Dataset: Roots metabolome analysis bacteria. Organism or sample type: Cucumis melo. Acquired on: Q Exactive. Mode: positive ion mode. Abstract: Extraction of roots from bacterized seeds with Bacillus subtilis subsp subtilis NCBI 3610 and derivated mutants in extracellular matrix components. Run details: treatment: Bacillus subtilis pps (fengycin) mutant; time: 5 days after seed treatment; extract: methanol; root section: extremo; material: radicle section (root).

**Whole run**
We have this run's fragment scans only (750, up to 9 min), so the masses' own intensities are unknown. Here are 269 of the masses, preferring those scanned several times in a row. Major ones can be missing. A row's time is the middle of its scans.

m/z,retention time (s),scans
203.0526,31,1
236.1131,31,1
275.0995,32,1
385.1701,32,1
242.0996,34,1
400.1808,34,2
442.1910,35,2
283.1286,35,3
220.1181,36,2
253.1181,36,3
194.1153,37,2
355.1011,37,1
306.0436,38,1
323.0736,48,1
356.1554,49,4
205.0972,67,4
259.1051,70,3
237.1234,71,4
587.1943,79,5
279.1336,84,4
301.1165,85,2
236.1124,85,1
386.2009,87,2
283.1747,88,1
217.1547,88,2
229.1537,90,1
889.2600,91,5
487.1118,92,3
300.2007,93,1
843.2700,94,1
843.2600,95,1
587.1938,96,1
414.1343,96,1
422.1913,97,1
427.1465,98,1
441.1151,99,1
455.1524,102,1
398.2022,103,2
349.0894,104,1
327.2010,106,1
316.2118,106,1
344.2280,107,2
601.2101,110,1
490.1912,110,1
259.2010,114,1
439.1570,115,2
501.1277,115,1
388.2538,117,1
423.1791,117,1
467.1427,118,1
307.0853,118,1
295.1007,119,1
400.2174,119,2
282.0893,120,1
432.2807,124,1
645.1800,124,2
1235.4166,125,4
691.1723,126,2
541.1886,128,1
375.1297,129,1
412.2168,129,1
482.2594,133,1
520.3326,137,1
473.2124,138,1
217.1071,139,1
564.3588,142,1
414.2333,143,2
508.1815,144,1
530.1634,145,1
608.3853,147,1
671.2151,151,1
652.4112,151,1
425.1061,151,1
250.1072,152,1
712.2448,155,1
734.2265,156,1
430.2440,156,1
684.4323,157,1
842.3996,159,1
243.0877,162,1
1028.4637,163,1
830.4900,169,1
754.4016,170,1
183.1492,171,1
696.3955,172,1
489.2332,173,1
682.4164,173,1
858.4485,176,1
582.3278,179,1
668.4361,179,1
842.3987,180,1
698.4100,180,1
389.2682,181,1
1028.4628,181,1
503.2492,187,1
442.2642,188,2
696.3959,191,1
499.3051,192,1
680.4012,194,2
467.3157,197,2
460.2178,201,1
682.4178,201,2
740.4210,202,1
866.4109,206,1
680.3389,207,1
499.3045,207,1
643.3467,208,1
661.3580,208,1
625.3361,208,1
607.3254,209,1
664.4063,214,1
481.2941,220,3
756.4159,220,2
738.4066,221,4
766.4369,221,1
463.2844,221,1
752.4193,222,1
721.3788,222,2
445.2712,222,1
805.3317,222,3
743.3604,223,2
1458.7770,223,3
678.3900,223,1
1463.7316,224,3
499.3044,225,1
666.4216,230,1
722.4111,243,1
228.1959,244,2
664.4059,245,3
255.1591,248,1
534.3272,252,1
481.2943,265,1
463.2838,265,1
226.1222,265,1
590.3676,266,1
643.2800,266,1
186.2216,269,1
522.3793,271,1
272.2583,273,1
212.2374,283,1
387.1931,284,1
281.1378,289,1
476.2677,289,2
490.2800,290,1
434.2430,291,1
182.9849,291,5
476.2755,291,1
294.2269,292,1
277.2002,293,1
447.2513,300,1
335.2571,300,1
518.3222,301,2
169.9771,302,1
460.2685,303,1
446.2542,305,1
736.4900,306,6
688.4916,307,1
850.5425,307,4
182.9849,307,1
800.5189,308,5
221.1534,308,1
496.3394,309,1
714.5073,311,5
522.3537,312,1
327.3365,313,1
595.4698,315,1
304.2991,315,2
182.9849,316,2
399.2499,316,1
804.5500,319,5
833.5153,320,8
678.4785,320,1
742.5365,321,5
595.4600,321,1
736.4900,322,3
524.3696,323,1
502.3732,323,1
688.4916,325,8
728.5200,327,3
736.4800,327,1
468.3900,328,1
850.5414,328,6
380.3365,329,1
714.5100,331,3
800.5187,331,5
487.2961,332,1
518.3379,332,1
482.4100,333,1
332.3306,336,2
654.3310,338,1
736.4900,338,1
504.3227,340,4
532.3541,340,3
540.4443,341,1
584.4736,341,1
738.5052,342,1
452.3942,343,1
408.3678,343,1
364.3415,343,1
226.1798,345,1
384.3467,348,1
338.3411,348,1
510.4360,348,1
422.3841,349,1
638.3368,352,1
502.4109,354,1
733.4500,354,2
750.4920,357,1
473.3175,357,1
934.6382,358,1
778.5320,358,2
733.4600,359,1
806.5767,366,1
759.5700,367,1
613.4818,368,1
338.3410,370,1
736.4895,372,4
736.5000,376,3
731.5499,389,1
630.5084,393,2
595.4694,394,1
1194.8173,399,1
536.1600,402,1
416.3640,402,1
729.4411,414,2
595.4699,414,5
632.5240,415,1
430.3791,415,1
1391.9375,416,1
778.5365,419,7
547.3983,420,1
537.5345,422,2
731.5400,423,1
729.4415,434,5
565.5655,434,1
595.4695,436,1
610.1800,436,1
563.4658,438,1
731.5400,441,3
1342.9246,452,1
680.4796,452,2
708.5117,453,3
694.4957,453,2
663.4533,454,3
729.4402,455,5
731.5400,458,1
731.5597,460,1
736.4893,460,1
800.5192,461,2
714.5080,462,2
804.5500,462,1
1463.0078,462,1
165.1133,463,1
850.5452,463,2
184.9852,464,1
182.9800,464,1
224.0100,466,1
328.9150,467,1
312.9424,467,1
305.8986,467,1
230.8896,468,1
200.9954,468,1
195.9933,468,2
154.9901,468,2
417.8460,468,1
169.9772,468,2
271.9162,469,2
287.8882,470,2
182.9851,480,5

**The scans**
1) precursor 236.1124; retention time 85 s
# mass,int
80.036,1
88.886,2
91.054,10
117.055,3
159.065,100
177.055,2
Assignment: Likely triacetin, CC(=O)OCC(COC(C)=O)OC(C)=O (C9H14O6, [M+NH4]+). (p = 0.88).
Annotated peaks: m/z 159.065 C7H11O4+ (loss of C2H7NO2); m/z 91.054 C7H7+
Chance of each structure for C9H14O6 [M+NH4]+: triacetin, CC(=O)OCC(COC(C)=O)OC(C)=O 0.88; 1,1-diacetyloxypropan-2-yl acetate, CC(=O)OC(C)C(OC(C)=O)OC(C)=O 0.04; not listed 0.08

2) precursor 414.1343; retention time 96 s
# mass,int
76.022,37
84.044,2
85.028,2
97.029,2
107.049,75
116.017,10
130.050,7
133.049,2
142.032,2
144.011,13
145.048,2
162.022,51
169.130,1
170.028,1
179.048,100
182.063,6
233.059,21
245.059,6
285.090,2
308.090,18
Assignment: [M+H]+ of C17H23N3O7S; a weak lead is S-(4-Hydroxybenzyl)glutathione, NC(CCC(=O)NC(CSCc1ccc(O)cc1)C(=O)NCC(=O)O)C(=O)O or something close to it. (p = 0.65). Likely class: Carboxylic acids and derivatives.
Annotated peaks: m/z 308.090 C10H18N3O6S+; m/z 245.059 C9H13N2O4S+; m/z 182.063 C9H12NOS+; m/z 162.022 C5H8NO3S+; m/z 144.011 C5H6NO2S+; m/z 130.050 C5H8NO3+; m/z 116.017 C4H6NOS+; m/z 107.049 C7H7O+; m/z 76.022 C2H6NS+
Chance of each structure for C17H23N3O7S [M+H]+: S-(4-Hydroxybenzyl)glutathione, NC(CCC(=O)NC(CSCc1ccc(O)cc1)C(=O)NCC(=O)O)C(=O)O 0.17; NC(CCC(=O)NC(CSCc1ccccc1O)C(=O)NCC(=O)O)C(=O)O 0.03; not listed 0.80

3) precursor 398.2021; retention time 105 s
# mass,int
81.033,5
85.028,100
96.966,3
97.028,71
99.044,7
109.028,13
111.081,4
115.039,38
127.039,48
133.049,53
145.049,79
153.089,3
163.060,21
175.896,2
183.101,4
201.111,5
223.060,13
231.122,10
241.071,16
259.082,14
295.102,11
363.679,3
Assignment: [M+NH4]+ of C16H28O10; a weak lead is C=C(C)CCOC1OC(COC2OCC(O)C(O)C2O)C(O)C(O)C1O or something close to it. (p = 0.52).
Annotated peaks: m/z 295.102 C11H19O9+; m/z 231.122 C11H19O5+; m/z 201.111 C10H17O4+; m/z 163.060 C6H11O5+; m/z 145.049 C6H9O4+; m/z 133.049 C5H9O4+; m/z 127.039 C6H7O3+; m/z 115.039 C5H7O3+; m/z 109.028 C6H5O2+; m/z 99.044 C5H7O2+; m/z 97.028 C5H5O2+; m/z 85.028 C4H5O2+; m/z 81.033 C5H5O+
Chance of each structure for C16H28O10 [M+NH4]+: C=C(C)CCOC1OC(COC2OCC(O)C(O)C2O)C(O)C(O)C1O 0.08; C=C(C)CCOC1OC(COC2OC(CO)C(O)C2O)C(O)C(O)C1O 0.05; CCC=CCOC1OC(COC2OCC(O)C(O)C2O)C(O)C(O)C1O 0.05; not listed 0.82

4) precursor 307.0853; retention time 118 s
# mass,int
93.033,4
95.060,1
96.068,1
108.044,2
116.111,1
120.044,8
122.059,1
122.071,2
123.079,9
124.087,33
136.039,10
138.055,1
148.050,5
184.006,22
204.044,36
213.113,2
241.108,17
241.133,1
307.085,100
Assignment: Likely Cc1cc(C)nc(NS(=O)(=O)c2ccc(NC=O)cc2)n1 (C13H14N4O3S, [M+H]+). (p = 0.73).
Annotated peaks: m/z 307.085 C13H15N4O3S+ (precursor); m/z 241.108 C13H13N4O+ (loss of H2O2S); m/z 213.113 C12H13N4+ (loss of CH2O3S); m/z 204.044 C6H10N3O3S+; m/z 184.006 C7H6NO3S+ (*S(=O)(=O)c1ccc(NC=O)cc1); m/z 148.050 C7H6N3O+; m/z 136.039 C7H6NO2+; m/z 124.087 C6H10N3+ (*Nc1nc(C)cc(C)n1); m/z 123.079 C6H9N3+•; m/z 122.071 C6H8N3+ (*Nc1nc(C)cc(C)n1); m/z 120.044 C7H6NO+ (*c1ccc(NC=O)cc1); m/z 108.044 C6H6NO+; m/z 93.033 C6H5O+
Chance of each structure for C13H14N4O3S [M+H]+: Cc1cc(C)nc(NS(=O)(=O)c2ccc(NC=O)cc2)n1 0.73; not listed 0.27

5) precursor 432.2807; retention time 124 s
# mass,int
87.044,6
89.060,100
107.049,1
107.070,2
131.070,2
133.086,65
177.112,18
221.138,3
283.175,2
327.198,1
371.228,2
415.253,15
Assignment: Likely Nonaethylene glycol, OCCOCCOCCOCCOCCOCCOCCOCCOCCO (C18H38O10, [M+NH4]+). (p = 0.88).
Annotated peaks: m/z 415.253 C18H39O10+ (loss of NH3); m/z 177.112 C8H17O4+ (*CCOCCOCCOCCO); m/z 133.086 C6H13O3+ (*CCOCCOCCO); m/z 89.060 C4H9O2+ (*CCOCCO); m/z 87.044 C4H7O2+
Chance of each structure for C18H38O10 [M+NH4]+: Nonaethylene glycol, OCCOCCOCCOCCOCCOCCOCCOCCOCCO 0.88; not listed 0.12

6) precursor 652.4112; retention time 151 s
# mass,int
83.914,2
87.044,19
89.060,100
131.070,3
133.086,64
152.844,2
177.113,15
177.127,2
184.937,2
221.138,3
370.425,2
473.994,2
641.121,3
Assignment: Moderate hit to HO-PEG14-OH, OCCOCCOCCOCCOCCOCCOCCOCCOCCOCCOCCOCCOCCOCCO; C28H58O15 as [M+NH4]+. The formula is firmer than the structure.
Annotated peaks: m/z 221.138 C10H21O5+; m/z 133.086 C6H13O3+; m/z 131.070 C6H11O3+; m/z 89.060 C4H9O2+; m/z 87.044 C4H7O2+

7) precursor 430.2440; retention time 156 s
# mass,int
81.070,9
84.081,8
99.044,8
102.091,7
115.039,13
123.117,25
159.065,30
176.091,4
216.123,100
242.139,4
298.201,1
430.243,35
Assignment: Likely COC(=O)CCC(=O)OCCN1C(C)(C)CC(OC(=O)CCC(=O)OC)CC1(C)C (C21H35NO8, [M+H]+). (p = 0.78). Likely class: Carboxylic acids and derivatives.
Annotated peaks: m/z 430.243 C21H36NO8+ (precursor); m/z 242.139 C12H20NO4+; m/z 216.123 C10H18NO4+; m/z 176.091 C7H14NO4+; m/z 159.065 C7H11O4+ (*CCOC(=O)CCC(=O)OC); m/z 123.117 C9H15+; m/z 115.039 C5H7O3+ (*C(=O)CCC(=O)OC); m/z 102.091 C5H12NO+; m/z 99.044 C5H7O2+; m/z 84.081 C5H10N+ tetrahydropyridinium (piperidine type); m/z 81.070 C6H9+
Chance of each structure for C21H35NO8 [M+H]+: COC(=O)CCC(=O)OCCN1C(C)(C)CC(OC(=O)CCC(=O)OC)CC1(C)C 0.78; not listed 0.22

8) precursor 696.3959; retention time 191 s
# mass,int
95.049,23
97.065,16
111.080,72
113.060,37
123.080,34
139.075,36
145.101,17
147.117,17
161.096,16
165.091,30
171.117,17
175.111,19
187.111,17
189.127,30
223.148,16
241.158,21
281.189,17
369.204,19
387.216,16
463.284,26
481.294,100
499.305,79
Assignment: [M+NH4]+ of C36H54O12. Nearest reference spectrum arvenin III, C(=O)(C=CC(C)(C)O)C(C)(O)C1C(O)CC2(C)C3CC=C4C(CC(OC5OC(CO)C(O)C(O)C5O)C(=O)C4(C)C)C3(C)C(=O)CC12C; the fit is partial, so an isomer is as likely.
Annotated peaks: m/z 499.305 C30H43O6+; m/z 387.216 C23H31O5+; m/z 369.204 C23H29O4+; m/z 241.158 C17H21O+; m/z 223.148 C17H19+; m/z 189.127 C13H17O+; m/z 187.111 C13H15O+; m/z 175.111 C12H15O+; m/z 171.117 C13H15+; m/z 161.096 C11H13O+; m/z 147.117 C11H15+; m/z 145.101 C11H13+; m/z 139.075 C8H11O2+; m/z 123.080 C8H11O+; m/z 113.060 C6H9O2+; m/z 111.080 C7H11O+; m/z 97.065 C6H9O+; m/z 95.049 C6H7O+

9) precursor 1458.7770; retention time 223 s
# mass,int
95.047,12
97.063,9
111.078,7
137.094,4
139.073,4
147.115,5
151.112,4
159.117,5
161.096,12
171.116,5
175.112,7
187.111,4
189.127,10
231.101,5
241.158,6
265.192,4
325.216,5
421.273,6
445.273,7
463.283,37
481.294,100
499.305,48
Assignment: [2M+NH4]+ of C38H56O13; probably Cucurbitacin B 2-O-beta-D-glucoside, CC(=O)OC(C)(C)C=CC(=O)C(C)(O)C1C(O)CC2(C)C3CC=C4C(CC(OC5OC(CO)C(O)C(O)C5O)C(=O)C4(C)C)C3(C)C(=O)CC12C or a near isomer. Another ion of the same compound would help confirm this. (p = 0.71).
Annotated peaks: m/z 499.305 C30H43O6+; m/z 481.294 C30H41O5+; m/z 463.283 C30H39O4+; m/z 445.273 C30H37O3+; m/z 421.273 C28H37O3+; m/z 325.216 C22H29O2+; m/z 241.158 C17H21O+; m/z 231.101 C14H15O3+; m/z 189.127 C13H17O+; m/z 187.111 C13H15O+; m/z 175.112 C12H15O+; m/z 171.116 C13H15+; m/z 161.096 C11H13O+; m/z 159.117 C12H15+; m/z 151.112 C10H15O+

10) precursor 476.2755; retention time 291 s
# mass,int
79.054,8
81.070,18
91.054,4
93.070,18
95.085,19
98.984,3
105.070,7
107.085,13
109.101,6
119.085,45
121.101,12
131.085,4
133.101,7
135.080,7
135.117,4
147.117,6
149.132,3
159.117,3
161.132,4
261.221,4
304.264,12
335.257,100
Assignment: [M+H]+ of LPE 18:3, C23H42NO7P (rule-based lipid annotation).
Annotated peaks: m/z 335.257 C21H35O3+; m/z 304.264 C20H34NO+; m/z 147.117 C11H15+; m/z 135.080 C9H11O+; m/z 133.101 C10H13+; m/z 121.101 C9H13+; m/z 119.085 C9H11+; m/z 109.101 C8H13+; m/z 107.085 C8H11+; m/z 105.070 C8H9+; m/z 95.085 C7H11+; m/z 93.070 C7H9+; m/z 81.070 C6H9+; m/z 79.054 C6H7+

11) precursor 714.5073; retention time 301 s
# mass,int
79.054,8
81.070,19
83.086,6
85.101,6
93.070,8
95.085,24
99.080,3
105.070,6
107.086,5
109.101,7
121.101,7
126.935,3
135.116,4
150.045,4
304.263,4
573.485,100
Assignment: Fragments are those of a phosphatidylethanolamine. Mass fits PE 34:3, C39H72NO8P, as [M+H]+.
Annotated peaks: m/z 573.485 C37H65O4+; m/z 304.263 C20H34NO+; m/z 135.116 C10H15+; m/z 121.101 C9H13+; m/z 109.101 C8H13+; m/z 107.086 C8H11+; m/z 105.070 C8H9+; m/z 95.085 C7H11+; m/z 93.070 C7H9+; m/z 85.101 C6H13+; m/z 83.086 C6H11+; m/z 81.070 C6H9+; m/z 79.054 C6H7+

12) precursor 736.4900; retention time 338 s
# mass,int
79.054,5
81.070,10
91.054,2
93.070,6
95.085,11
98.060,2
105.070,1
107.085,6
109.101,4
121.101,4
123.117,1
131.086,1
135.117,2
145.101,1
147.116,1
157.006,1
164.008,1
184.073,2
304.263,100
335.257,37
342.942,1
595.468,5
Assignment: [M+H]+ of C41H70NO8P; probably LNAPE 36:6|LNAPE 18:3/N-18:3, CCC=CCC=CCC=CCCCCCCCC(=O)NCCOP(=O)(O)OCC(O)COC(=O)CCCCCCCC=CCC=CCC=CCC or a near isomer. (p = 0.79).
Annotated peaks: m/z 335.257 C21H35O3+; m/z 304.263 C20H34NO+; m/z 121.101 C9H13+; m/z 109.101 C8H13+; m/z 107.085 C8H11+; m/z 95.085 C7H11+; m/z 93.070 C7H9+; m/z 81.070 C6H9+; m/z 79.054 C6H7+

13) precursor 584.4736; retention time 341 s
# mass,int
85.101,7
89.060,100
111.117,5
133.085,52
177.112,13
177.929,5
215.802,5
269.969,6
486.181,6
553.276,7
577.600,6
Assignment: [M+NH4]+ of C30H62O9; a weak lead is CCCCCCCCCCCCCCOCCOCCOCCOCCOCCOCCOCCOCCO or something close to it. (p = 0.58).
Annotated peaks: m/z 177.112 C8H17O4+; m/z 133.085 C6H13O3+; m/z 111.117 C8H15+; m/z 89.060 C4H9O2+; m/z 85.101 C6H13+

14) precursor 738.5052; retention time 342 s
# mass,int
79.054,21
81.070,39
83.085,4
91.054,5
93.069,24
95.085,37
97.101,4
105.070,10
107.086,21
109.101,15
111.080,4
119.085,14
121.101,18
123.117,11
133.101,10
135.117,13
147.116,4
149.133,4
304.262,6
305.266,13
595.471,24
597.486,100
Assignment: [M+H]+ of PE 36:5, C41H72NO8P (rule-based lipid annotation).
Annotated peaks: m/z 597.486 C39H65O4+; m/z 304.262 C20H34NO+; m/z 135.117 C10H15+; m/z 133.101 C10H13+; m/z 123.117 C9H15+; m/z 121.101 C9H13+; m/z 119.085 C9H11+; m/z 109.101 C8H13+; m/z 107.086 C8H11+; m/z 105.070 C8H9+; m/z 95.085 C7H11+; m/z 93.069 C7H9+; m/z 91.054 C7H7+; m/z 81.070 C6H9+; m/z 79.054 C6H7+

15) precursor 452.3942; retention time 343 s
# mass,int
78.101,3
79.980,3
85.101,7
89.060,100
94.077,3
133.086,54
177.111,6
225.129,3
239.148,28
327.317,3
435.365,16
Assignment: [M+NH4]+ of C24H50O6; probably CCCCCCCCCCCCCCOCCOCCOCCOCCOCCO or a near isomer. (p = 0.73).
Annotated peaks: m/z 435.365 C24H51O6+ (loss of NH3); m/z 239.148 C10H23O6+; m/z 85.101 C6H13+

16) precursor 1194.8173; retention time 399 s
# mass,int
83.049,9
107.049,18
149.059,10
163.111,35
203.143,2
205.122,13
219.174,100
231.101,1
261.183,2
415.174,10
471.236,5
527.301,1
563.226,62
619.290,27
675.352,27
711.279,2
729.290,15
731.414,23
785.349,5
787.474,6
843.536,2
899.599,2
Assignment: Likely Antioxidant 1010, CC(C)(C)c1cc(CCC(=O)OCC(COC(=O)CCc2cc(C(C)(C)C)c(O)c(C(C)(C)C)c2)(COC(=O)CCc2cc(C(C)(C)C)c(O)c(C(C)(C)C)c2)COC(=O)CCc2cc(C(C)(C)C)c(O)c(C(C)(C)C)c2)cc(C(C)(C)C)c1O (C73H108O12, [M+NH4]+). (p = 0.85).
Annotated peaks: m/z 787.474 C48H67O9+; m/z 785.349 C45H53O12+; m/z 731.414 C44H59O9+; m/z 729.290 C41H45O12+; m/z 675.352 C40H51O9+; m/z 471.236 C27H35O7+; m/z 415.174 C23H27O7+; m/z 219.174 C15H23O+ (*Cc1cc(C(C)(C)C)c(O)c(C(C)(C)C)c1); m/z 205.122 C13H17O2+; m/z 163.111 C11H15O+; m/z 149.059 C9H9O2+; m/z 107.049 C7H7O+ hydroxybenzyl; m/z 83.049 C5H7O+
Chance of each structure for C73H108O12 [M+NH4]+: Antioxidant 1010, CC(C)(C)c1cc(CCC(=O)OCC(COC(=O)CCc2cc(C(C)(C)C)c(O)c(C(C)(C)C)c2)(COC(=O)CCc2cc(C(C)(C)C)c(O)c(C(C)(C)C)c2)COC(=O)CCc2cc(C(C)(C)C)c(O)c(C(C)(C)C)c2)cc(C(C)(C)C)c1O 0.85; not listed 0.15

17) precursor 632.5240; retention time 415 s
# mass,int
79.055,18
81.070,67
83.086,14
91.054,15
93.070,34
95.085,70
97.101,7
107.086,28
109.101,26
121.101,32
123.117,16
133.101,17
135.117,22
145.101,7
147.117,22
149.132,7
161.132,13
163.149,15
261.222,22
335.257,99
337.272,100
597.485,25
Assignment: Level 3: DG 18:2_18:3 | C39H66O5 | [M+NH4]+.
Annotated peaks: m/z 597.485 C39H65O4+ (loss of H2O + NH3); m/z 337.272 C21H37O3+; m/z 335.257 C21H35O3+; m/z 261.222 C18H29O+; m/z 163.149 C12H19+; m/z 161.132 C12H17+; m/z 149.132 C11H17+; m/z 147.117 C11H15+; m/z 145.101 C11H13+; m/z 135.117 C10H15+; m/z 133.101 C10H13+; m/z 123.117 C9H15+; m/z 121.101 C9H13+; m/z 109.101 C8H13+; m/z 107.086 C8H11+; m/z 97.101 C7H13+; m/z 95.085 C7H11+; m/z 93.070 C7H9+; m/z 91.054 C7H7+; m/z 83.086 C6H11+; m/z 81.070 C6H9+; m/z 79.055 C6H7+

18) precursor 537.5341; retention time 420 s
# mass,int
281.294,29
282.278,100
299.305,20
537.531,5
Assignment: [M+H]+ of C34H68N2O2; probably N-[2-(hexadecanoylamino)ethyl]hexadecanamide, CCCCCCCCCCCCCCCC(=O)NCCNC(=O)CCCCCCCCCCCCCCC or a near isomer. (p = 0.73).
Annotated peaks: m/z 537.531 C34H69N2O2+ (precursor); m/z 299.305 C18H39N2O+; m/z 282.278 C18H36NO+; m/z 281.294 C18H37N2+

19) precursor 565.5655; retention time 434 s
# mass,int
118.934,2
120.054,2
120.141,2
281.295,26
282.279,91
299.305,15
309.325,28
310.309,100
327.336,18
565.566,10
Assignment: [M+H]+ of C36H72N2O2; probably N-[2-(hexadecanoylamino)ethyl]octadecanamide, CCCCCCCCCCCCCCCCCC(=O)NCCNC(=O)CCCCCCCCCCCCCCC or a near isomer. (p = 0.73).
Annotated peaks: m/z 565.566 C36H73N2O2+ (precursor); m/z 327.336 C20H43N2O+; m/z 310.309 C20H40NO+; m/z 309.325 C20H41N2+; m/z 299.305 C18H39N2O+; m/z 282.279 C18H36NO+; m/z 281.295 C18H37N2+

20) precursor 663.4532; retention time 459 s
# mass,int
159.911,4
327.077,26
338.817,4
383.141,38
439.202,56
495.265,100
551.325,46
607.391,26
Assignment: Likely Tris(2,4-di-tert-butylphenyl)phosphate, CC(C)(C)c1ccc(OP(=O)(Oc2ccc(C(C)(C)C)cc2C(C)(C)C)Oc2ccc(C(C)(C)C)cc2C(C)(C)C)c(C(C)(C)C)c1 (C42H63O4P, [M+H]+). (p = 0.77).
Annotated peaks: m/z 607.391 C38H56O4P+ (loss of C4H8); m/z 551.325 C34H48O4P+; m/z 495.265 C30H40O4P+; m/z 439.202 C26H32O4P+; m/z 383.141 C22H24O4P+; m/z 327.077 C18H16O4P+
Chance of each structure for C42H63O4P [M+H]+: Tris(2,4-di-tert-butylphenyl)phosphate, CC(C)(C)c1ccc(OP(=O)(Oc2ccc(C(C)(C)C)cc2C(C)(C)C)Oc2ccc(C(C)(C)C)cc2C(C)(C)C)c(C(C)(C)C)c1 0.77; tris(3,5-ditert-butylphenyl) phosphate, CC(C)(C)c1cc(OP(=O)(Oc2cc(C(C)(C)C)cc(C(C)(C)C)c2)Oc2cc(C(C)(C)C)cc(C(C)(C)C)c2)cc(C(C)(C)C)c1 0.04; not listed 0.19

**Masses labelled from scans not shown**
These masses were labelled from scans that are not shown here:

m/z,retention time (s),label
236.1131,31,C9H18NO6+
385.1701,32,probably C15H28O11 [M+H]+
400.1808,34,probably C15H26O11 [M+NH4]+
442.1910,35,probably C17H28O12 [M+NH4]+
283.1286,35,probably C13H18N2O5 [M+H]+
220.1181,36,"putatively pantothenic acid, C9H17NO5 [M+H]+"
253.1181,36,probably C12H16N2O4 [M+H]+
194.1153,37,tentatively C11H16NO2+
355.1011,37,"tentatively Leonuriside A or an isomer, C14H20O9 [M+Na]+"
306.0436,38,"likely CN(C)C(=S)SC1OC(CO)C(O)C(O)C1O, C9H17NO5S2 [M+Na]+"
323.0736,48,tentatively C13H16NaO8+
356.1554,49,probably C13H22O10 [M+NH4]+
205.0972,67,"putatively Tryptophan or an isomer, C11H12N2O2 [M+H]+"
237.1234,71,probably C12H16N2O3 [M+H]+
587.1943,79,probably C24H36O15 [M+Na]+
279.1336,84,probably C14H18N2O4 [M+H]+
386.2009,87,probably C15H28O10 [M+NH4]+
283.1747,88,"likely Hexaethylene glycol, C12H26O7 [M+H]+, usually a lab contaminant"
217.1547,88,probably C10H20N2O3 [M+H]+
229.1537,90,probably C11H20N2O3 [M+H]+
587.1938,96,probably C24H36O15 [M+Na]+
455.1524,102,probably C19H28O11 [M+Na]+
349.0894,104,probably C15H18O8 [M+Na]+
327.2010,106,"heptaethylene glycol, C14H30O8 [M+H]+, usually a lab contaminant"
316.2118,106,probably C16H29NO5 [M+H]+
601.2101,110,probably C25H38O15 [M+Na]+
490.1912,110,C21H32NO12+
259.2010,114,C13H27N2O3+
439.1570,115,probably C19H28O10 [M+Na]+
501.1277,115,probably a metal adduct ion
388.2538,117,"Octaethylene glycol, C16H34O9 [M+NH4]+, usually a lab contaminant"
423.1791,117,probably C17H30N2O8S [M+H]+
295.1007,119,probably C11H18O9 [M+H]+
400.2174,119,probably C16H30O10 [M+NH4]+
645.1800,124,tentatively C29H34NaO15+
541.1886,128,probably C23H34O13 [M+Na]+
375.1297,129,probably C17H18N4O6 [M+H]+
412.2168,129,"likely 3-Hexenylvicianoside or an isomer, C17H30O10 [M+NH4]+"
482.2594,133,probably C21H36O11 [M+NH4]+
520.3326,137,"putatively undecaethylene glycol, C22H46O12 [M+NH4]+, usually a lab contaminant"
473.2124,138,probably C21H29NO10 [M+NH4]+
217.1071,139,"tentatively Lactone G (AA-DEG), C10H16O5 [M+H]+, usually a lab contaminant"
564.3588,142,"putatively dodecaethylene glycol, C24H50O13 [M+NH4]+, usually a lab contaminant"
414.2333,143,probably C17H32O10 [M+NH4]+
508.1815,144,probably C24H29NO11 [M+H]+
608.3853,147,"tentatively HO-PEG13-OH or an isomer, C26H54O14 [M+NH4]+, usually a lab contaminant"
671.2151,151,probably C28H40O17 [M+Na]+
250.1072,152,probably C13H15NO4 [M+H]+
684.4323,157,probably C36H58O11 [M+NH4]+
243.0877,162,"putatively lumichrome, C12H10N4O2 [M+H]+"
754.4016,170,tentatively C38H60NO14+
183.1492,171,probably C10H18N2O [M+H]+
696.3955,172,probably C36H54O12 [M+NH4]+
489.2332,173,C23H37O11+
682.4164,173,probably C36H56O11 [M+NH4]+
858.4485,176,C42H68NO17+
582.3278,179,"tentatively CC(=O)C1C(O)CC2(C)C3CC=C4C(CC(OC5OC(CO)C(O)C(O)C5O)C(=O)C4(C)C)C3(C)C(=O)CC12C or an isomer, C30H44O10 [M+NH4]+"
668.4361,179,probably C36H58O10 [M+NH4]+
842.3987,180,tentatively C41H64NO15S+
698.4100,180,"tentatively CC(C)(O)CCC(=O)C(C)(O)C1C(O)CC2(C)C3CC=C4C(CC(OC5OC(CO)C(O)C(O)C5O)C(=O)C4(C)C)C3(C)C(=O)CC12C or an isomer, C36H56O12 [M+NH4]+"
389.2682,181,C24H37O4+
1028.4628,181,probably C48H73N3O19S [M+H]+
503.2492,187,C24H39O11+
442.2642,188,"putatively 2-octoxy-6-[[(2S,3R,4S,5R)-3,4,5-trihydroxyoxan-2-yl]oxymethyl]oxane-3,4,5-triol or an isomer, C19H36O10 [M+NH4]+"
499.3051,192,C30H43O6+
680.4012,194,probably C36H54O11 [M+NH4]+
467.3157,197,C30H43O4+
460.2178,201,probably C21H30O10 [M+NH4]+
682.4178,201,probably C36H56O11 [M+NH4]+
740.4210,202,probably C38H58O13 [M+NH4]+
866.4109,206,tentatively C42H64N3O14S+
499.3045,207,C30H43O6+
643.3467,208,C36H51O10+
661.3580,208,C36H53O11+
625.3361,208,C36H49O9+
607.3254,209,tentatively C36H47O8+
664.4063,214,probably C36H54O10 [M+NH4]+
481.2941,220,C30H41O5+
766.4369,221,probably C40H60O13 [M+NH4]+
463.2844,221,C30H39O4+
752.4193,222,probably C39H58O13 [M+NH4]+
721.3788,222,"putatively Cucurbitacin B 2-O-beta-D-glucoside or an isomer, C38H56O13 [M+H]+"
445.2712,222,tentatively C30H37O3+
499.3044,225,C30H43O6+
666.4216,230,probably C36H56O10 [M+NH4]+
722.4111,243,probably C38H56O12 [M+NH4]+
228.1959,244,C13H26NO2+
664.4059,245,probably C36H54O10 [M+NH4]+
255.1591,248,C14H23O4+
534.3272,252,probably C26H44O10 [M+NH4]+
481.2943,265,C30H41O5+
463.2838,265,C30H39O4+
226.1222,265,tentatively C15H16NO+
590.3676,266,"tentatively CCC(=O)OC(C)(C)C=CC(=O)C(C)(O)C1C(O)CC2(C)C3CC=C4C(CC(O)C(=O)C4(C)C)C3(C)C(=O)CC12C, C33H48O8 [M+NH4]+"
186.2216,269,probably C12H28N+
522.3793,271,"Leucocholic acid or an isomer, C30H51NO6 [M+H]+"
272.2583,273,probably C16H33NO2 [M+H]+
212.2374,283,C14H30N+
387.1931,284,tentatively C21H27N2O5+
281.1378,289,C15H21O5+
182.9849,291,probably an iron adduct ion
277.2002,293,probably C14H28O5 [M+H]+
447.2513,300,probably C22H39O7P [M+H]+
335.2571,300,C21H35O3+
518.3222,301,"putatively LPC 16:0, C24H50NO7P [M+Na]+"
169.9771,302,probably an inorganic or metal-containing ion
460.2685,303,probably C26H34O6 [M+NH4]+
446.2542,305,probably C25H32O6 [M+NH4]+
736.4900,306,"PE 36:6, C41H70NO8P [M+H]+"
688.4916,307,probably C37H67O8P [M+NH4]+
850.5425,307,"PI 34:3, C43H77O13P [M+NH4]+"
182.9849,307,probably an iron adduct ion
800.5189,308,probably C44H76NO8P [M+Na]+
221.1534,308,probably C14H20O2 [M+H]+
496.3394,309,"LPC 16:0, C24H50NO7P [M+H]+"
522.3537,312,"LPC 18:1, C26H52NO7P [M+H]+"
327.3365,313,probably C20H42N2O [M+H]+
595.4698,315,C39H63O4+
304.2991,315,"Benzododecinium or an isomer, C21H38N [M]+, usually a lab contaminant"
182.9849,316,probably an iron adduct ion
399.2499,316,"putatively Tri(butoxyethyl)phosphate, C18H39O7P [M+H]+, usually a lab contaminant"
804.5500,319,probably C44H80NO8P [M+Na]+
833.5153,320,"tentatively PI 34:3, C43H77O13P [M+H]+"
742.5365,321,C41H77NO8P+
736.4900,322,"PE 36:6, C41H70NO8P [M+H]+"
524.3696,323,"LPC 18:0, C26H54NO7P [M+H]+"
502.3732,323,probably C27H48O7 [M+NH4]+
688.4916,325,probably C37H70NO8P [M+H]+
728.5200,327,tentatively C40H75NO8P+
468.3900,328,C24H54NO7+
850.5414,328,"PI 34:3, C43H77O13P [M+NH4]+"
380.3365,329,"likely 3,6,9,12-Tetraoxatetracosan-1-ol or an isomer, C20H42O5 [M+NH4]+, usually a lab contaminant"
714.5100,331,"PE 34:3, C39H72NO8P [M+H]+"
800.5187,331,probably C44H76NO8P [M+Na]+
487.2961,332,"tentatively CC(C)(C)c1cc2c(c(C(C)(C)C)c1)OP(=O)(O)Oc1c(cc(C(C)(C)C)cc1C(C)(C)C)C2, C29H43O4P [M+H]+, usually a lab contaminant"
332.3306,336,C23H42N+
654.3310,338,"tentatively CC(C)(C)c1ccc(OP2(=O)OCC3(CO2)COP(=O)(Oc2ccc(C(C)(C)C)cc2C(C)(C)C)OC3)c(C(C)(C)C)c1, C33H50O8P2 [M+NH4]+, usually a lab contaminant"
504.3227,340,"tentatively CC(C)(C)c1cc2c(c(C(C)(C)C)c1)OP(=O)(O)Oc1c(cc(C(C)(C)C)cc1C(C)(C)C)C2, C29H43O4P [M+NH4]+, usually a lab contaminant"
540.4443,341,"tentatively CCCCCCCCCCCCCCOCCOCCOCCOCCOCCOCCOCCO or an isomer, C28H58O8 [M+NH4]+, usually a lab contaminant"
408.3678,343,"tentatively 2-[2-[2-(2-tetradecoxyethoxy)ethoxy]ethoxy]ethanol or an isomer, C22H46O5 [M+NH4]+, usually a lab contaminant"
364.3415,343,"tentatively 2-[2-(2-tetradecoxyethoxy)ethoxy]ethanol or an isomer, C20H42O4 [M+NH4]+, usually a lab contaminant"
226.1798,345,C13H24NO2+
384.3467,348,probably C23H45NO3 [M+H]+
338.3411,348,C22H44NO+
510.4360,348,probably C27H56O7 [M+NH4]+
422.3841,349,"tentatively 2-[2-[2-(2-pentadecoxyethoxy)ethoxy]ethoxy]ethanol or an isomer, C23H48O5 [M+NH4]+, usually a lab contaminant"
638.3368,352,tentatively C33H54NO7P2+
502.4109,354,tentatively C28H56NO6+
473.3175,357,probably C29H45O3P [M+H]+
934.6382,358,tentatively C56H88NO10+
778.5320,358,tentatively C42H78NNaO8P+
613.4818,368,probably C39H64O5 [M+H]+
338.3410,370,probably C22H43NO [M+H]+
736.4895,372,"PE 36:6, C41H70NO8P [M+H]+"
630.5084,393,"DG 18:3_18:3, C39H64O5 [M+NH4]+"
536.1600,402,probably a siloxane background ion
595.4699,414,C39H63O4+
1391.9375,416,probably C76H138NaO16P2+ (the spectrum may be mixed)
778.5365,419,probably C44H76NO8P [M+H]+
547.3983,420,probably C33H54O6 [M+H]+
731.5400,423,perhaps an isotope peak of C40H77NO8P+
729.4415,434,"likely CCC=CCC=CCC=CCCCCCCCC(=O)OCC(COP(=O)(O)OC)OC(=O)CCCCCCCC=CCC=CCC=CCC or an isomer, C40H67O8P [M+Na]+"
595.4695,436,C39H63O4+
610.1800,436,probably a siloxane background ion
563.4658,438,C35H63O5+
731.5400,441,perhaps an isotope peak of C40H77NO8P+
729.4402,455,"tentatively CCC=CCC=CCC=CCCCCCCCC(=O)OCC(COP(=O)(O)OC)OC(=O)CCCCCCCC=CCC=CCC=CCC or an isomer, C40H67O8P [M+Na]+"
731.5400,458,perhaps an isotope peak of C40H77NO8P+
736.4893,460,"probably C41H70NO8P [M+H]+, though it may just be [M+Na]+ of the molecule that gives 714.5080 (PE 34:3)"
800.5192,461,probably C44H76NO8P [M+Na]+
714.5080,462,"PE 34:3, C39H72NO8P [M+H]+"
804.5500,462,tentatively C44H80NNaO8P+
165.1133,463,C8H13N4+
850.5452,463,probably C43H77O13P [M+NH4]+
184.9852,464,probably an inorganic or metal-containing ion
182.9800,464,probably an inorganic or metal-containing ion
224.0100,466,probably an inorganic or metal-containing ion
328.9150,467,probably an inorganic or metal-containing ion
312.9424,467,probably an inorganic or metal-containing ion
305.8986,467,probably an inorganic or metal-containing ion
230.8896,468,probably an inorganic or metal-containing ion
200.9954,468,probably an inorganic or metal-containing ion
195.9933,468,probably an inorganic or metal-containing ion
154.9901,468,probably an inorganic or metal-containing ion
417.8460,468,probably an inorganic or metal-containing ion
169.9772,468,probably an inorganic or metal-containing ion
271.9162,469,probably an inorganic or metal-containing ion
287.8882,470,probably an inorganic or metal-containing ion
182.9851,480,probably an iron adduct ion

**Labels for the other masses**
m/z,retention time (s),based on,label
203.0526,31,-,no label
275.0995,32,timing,probably [M+Na]+ of the molecule that gives 253.1181 (C12H16N2O4)
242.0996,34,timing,probably [M+Na]+ of the molecule that gives 220.1181 (putatively pantothenic acid)
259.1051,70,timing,probably [M+Na]+ of the molecule that gives 237.1234 (C12H16N2O3)
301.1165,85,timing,probably [M+Na]+ of the molecule that gives 279.1336 (C14H18N2O4)
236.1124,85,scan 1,"likely triacetin, C9H14O6 [M+NH4]+"
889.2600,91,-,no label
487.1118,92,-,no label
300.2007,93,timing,"probably [M+NH4]+ of the molecule that gives 283.1747 (likely Hexaethylene glycol), usually a lab contaminant"
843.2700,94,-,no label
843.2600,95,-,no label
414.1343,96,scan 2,"tentatively S-(4-Hydroxybenzyl)glutathione or an isomer, C17H23N3O7S [M+H]+"
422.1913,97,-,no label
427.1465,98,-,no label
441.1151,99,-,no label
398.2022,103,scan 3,"tentatively C=C(C)CCOC1OC(COC2OCC(O)C(O)C2O)C(O)C(O)C1O or an isomer, C16H28O10 [M+NH4]+"
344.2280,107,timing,"probably [M+NH4]+ of the molecule that gives 327.2010 (heptaethylene glycol), usually a lab contaminant"
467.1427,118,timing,probably [M+2Na-H]+ of the molecule that gives 423.1791 (C17H30N2O8S)
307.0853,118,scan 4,"likely Cc1cc(C)nc(NS(=O)(=O)c2ccc(NC=O)cc2)n1, C13H14N4O3S [M+H]+"
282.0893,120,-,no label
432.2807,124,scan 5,"likely Nonaethylene glycol, C18H38O10 [M+NH4]+, usually a lab contaminant"
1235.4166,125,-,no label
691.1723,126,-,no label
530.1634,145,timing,probably [M+Na]+ of the molecule that gives 508.1815 (C24H29NO11)
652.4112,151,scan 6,"tentatively HO-PEG14-OH or an isomer, C28H58O15 [M+NH4]+, usually a lab contaminant"
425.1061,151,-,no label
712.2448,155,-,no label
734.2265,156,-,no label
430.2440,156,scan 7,"likely COC(=O)CCC(=O)OCCN1C(C)(C)CC(OC(=O)CCC(=O)OC)CC1(C)C, C21H35NO8 [M+H]+, usually a lab contaminant"
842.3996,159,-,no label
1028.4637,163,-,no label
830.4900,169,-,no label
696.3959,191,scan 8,"tentatively arvenin III or an isomer, C36H54O12 [M+NH4]+"
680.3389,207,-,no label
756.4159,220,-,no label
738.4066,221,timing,probably [M+NH4]+ of the molecule that gives 721.3788 (putatively Cucurbitacin B 2-O-beta-D-glucoside or an isomer)
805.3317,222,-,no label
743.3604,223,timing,probably [M+Na]+ of the molecule that gives 721.3788 (putatively Cucurbitacin B 2-O-beta-D-glucoside or an isomer)
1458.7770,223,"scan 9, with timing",probably [2M+NH4]+ of the molecule that gives 721.3788 (putatively Cucurbitacin B 2-O-beta-D-glucoside or an isomer)
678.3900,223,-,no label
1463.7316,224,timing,probably [2M+Na]+ of the molecule that gives 721.3788 (putatively Cucurbitacin B 2-O-beta-D-glucoside or an isomer)
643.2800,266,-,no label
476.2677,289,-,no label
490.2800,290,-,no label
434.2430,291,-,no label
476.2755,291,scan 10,"LPE 18:3, C23H42NO7P [M+H]+"
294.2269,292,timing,probably [M+NH4]+ of the molecule that gives 277.2002 (C14H28O5)
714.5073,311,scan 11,"PE 34:3, C39H72NO8P [M+H]+"
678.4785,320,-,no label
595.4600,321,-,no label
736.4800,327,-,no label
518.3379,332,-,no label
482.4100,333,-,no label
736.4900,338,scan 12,"likely LNAPE 36:6|LNAPE 18:3/N-18:3 or an isomer, C41H70NO8P [M+H]+"
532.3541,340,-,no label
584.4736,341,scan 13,"tentatively CCCCCCCCCCCCCCOCCOCCOCCOCCOCCOCCOCCOCCO or an isomer, C30H62O9 [M+NH4]+, usually a lab contaminant"
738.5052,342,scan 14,"PE 36:5, C41H72NO8P [M+H]+"
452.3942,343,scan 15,"likely CCCCCCCCCCCCCCOCCOCCOCCOCCOCCO or an isomer, C24H50O6 [M+NH4]+, usually a lab contaminant"
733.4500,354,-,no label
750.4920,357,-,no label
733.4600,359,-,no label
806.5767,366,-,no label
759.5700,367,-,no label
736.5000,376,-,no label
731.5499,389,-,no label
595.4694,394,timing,probably [M+H-H2O]+ of the molecule that gives 630.5084 (DG 18:3_18:3)
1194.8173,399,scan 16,"likely Antioxidant 1010, C73H108O12 [M+NH4]+, usually a lab contaminant"
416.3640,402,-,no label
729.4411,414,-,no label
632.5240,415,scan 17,"DG 18:2_18:3, C39H66O5 [M+NH4]+"
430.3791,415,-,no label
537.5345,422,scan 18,"likely N-[2-(hexadecanoylamino)ethyl]hexadecanamide or an isomer, C34H68N2O2 [M+H]+, usually a lab contaminant"
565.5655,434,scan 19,"likely N-[2-(hexadecanoylamino)ethyl]octadecanamide or an isomer, C36H72N2O2 [M+H]+, usually a lab contaminant"
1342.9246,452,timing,"probably [2M+NH4]+ of the molecule that gives 663.4533 (likely Tris(2,4-di-tert-butylphenyl)phosphate), usually a lab contaminant"
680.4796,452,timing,"probably [M+NH4]+ of the molecule that gives 663.4533 (likely Tris(2,4-di-tert-butylphenyl)phosphate), usually a lab contaminant"
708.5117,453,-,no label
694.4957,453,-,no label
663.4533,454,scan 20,"likely Tris(2,4-di-tert-butylphenyl)phosphate, C42H63O4P [M+H]+, usually a lab contaminant"
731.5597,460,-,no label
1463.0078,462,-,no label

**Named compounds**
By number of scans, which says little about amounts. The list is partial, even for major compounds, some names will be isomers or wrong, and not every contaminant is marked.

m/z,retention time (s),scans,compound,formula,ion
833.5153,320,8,tentatively PI 34:3,C43H77O13P,[M+H]+
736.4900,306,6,PE 36:6,C41H70NO8P,[M+H]+
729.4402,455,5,tentatively CCC=CCC=CCC=CCCCCCCCC(=O)OCC(COP(=O)(O)OC)OC(=O)CCCCCCCC=CCC=CCC=CCC or an isomer,C40H67O8P,[M+Na]+
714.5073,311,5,PE 34:3,C39H72NO8P,[M+H]+
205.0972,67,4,putatively Tryptophan or an isomer,C11H12N2O2,[M+H]+
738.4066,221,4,putatively Cucurbitacin B 2-O-beta-D-glucoside or an isomer,C38H56O13,probably [M+NH4]+
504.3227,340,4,"tentatively CC(C)(C)c1cc2c(c(C(C)(C)C)c1)OP(=O)(O)Oc1c(cc(C(C)(C)C)cc1C(C)(C)C)C2, usually a lab contaminant",C29H43O4P,[M+NH4]+
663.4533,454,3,"likely Tris(2,4-di-tert-butylphenyl)phosphate, usually a lab contaminant",C42H63O4P,[M+H]+
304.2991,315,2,"Benzododecinium or an isomer, usually a lab contaminant",C21H38N,[M]+
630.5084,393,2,DG 18:3_18:3,C39H64O5,[M+NH4]+
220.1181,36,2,putatively pantothenic acid,C9H17NO5,[M+H]+
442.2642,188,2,"putatively 2-octoxy-6-[[(2S,3R,4S,5R)-3,4,5-trihydroxyoxan-2-yl]oxymethyl]oxane-3,4,5-triol or an isomer",C19H36O10,[M+NH4]+
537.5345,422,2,"likely N-[2-(hexadecanoylamino)ethyl]hexadecanamide or an isomer, usually a lab contaminant",C34H68N2O2,[M+H]+
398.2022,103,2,tentatively C=C(C)CCOC1OC(COC2OCC(O)C(O)C2O)C(O)C(O)C1O or an isomer,C16H28O10,[M+NH4]+
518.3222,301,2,putatively LPC 16:0,C24H50NO7P,[M+Na]+
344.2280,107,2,"heptaethylene glycol, usually a lab contaminant",C14H30O8,probably [M+NH4]+
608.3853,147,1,"tentatively HO-PEG13-OH or an isomer, usually a lab contaminant",C26H54O14,[M+NH4]+
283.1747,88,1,"likely Hexaethylene glycol, usually a lab contaminant",C12H26O7,[M+H]+
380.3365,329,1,"likely 3,6,9,12-Tetraoxatetracosan-1-ol or an isomer, usually a lab contaminant",C20H42O5,[M+NH4]+
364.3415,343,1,"tentatively 2-[2-(2-tetradecoxyethoxy)ethoxy]ethanol or an isomer, usually a lab contaminant",C20H42O4,[M+NH4]+
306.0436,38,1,likely CN(C)C(=S)SC1OC(CO)C(O)C(O)C1O,C9H17NO5S2,[M+Na]+
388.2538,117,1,"Octaethylene glycol, usually a lab contaminant",C16H34O9,[M+NH4]+
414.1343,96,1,tentatively S-(4-Hydroxybenzyl)glutathione or an isomer,C17H23N3O7S,[M+H]+
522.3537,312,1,LPC 18:1,C26H52NO7P,[M+H]+
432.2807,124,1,"likely Nonaethylene glycol, usually a lab contaminant",C18H38O10,[M+NH4]+
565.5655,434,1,"likely N-[2-(hexadecanoylamino)ethyl]octadecanamide or an isomer, usually a lab contaminant",C36H72N2O2,[M+H]+
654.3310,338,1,"tentatively CC(C)(C)c1ccc(OP2(=O)OCC3(CO2)COP(=O)(Oc2ccc(C(C)(C)C)cc2C(C)(C)C)OC3)c(C(C)(C)C)c1, usually a lab contaminant",C33H50O8P2,[M+NH4]+
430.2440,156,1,"likely COC(=O)CCC(=O)OCCN1C(C)(C)CC(OC(=O)CCC(=O)OC)CC1(C)C, usually a lab contaminant",C21H35NO8,[M+H]+
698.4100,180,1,tentatively CC(C)(O)CCC(=O)C(C)(O)C1C(O)CC2(C)C3CC=C4C(CC(OC5OC(CO)C(O)C(O)C5O)C(=O)C4(C)C)C3(C)C(=O)CC12C or an isomer,C36H56O12,[M+NH4]+
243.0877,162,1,putatively lumichrome,C12H10N4O2,[M+H]+
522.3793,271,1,Leucocholic acid or an isomer,C30H51NO6,[M+H]+
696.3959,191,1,tentatively arvenin III or an isomer,C36H54O12,[M+NH4]+
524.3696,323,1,LPC 18:0,C26H54NO7P,[M+H]+
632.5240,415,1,DG 18:2_18:3,C39H66O5,[M+NH4]+
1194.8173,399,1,"likely Antioxidant 1010, usually a lab contaminant",C73H108O12,[M+NH4]+
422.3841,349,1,"tentatively 2-[2-[2-(2-pentadecoxyethoxy)ethoxy]ethoxy]ethanol or an isomer, usually a lab contaminant",C23H48O5,[M+NH4]+
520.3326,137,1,"putatively undecaethylene glycol, usually a lab contaminant",C22H46O12,[M+NH4]+
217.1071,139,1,"tentatively Lactone G (AA-DEG), usually a lab contaminant",C10H16O5,[M+H]+
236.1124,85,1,likely triacetin,C9H14O6,[M+NH4]+
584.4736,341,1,"tentatively CCCCCCCCCCCCCCOCCOCCOCCOCCOCCOCCOCCOCCO or an isomer, usually a lab contaminant",C30H62O9,[M+NH4]+
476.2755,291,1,LPE 18:3,C23H42NO7P,[M+H]+
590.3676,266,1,tentatively CCC(=O)OC(C)(C)C=CC(=O)C(C)(O)C1C(O)CC2(C)C3CC=C4C(CC(O)C(=O)C4(C)C)C3(C)C(=O)CC12C,C33H48O8,[M+NH4]+
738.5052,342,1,PE 36:5,C41H72NO8P,[M+H]+
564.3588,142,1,"putatively dodecaethylene glycol, usually a lab contaminant",C24H50O13,[M+NH4]+
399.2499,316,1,"putatively Tri(butoxyethyl)phosphate, usually a lab contaminant",C18H39O7P,[M+H]+
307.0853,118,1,likely Cc1cc(C)nc(NS(=O)(=O)c2ccc(NC=O)cc2)n1,C13H14N4O3S,[M+H]+
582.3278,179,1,tentatively CC(=O)C1C(O)CC2(C)C3CC=C4C(CC(OC5OC(CO)C(O)C(O)C5O)C(=O)C4(C)C)C3(C)C(=O)CC12C or an isomer,C30H44O10,[M+NH4]+
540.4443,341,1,"tentatively CCCCCCCCCCCCCCOCCOCCOCCOCCOCCOCCOCCO or an isomer, usually a lab contaminant",C28H58O8,[M+NH4]+
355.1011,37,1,tentatively Leonuriside A or an isomer,C14H20O9,[M+Na]+
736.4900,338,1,likely LNAPE 36:6|LNAPE 18:3/N-18:3 or an isomer,C41H70NO8P,[M+H]+
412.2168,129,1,likely 3-Hexenylvicianoside or an isomer,C17H30O10,[M+NH4]+
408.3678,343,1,"tentatively 2-[2-[2-(2-tetradecoxyethoxy)ethoxy]ethoxy]ethanol or an isomer, usually a lab contaminant",C22H46O5,[M+NH4]+
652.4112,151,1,"tentatively HO-PEG14-OH or an isomer, usually a lab contaminant",C28H58O15,[M+NH4]+
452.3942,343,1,"likely CCCCCCCCCCCCCCOCCOCCOCCOCCOCCO or an isomer, usually a lab contaminant",C24H50O6,[M+NH4]+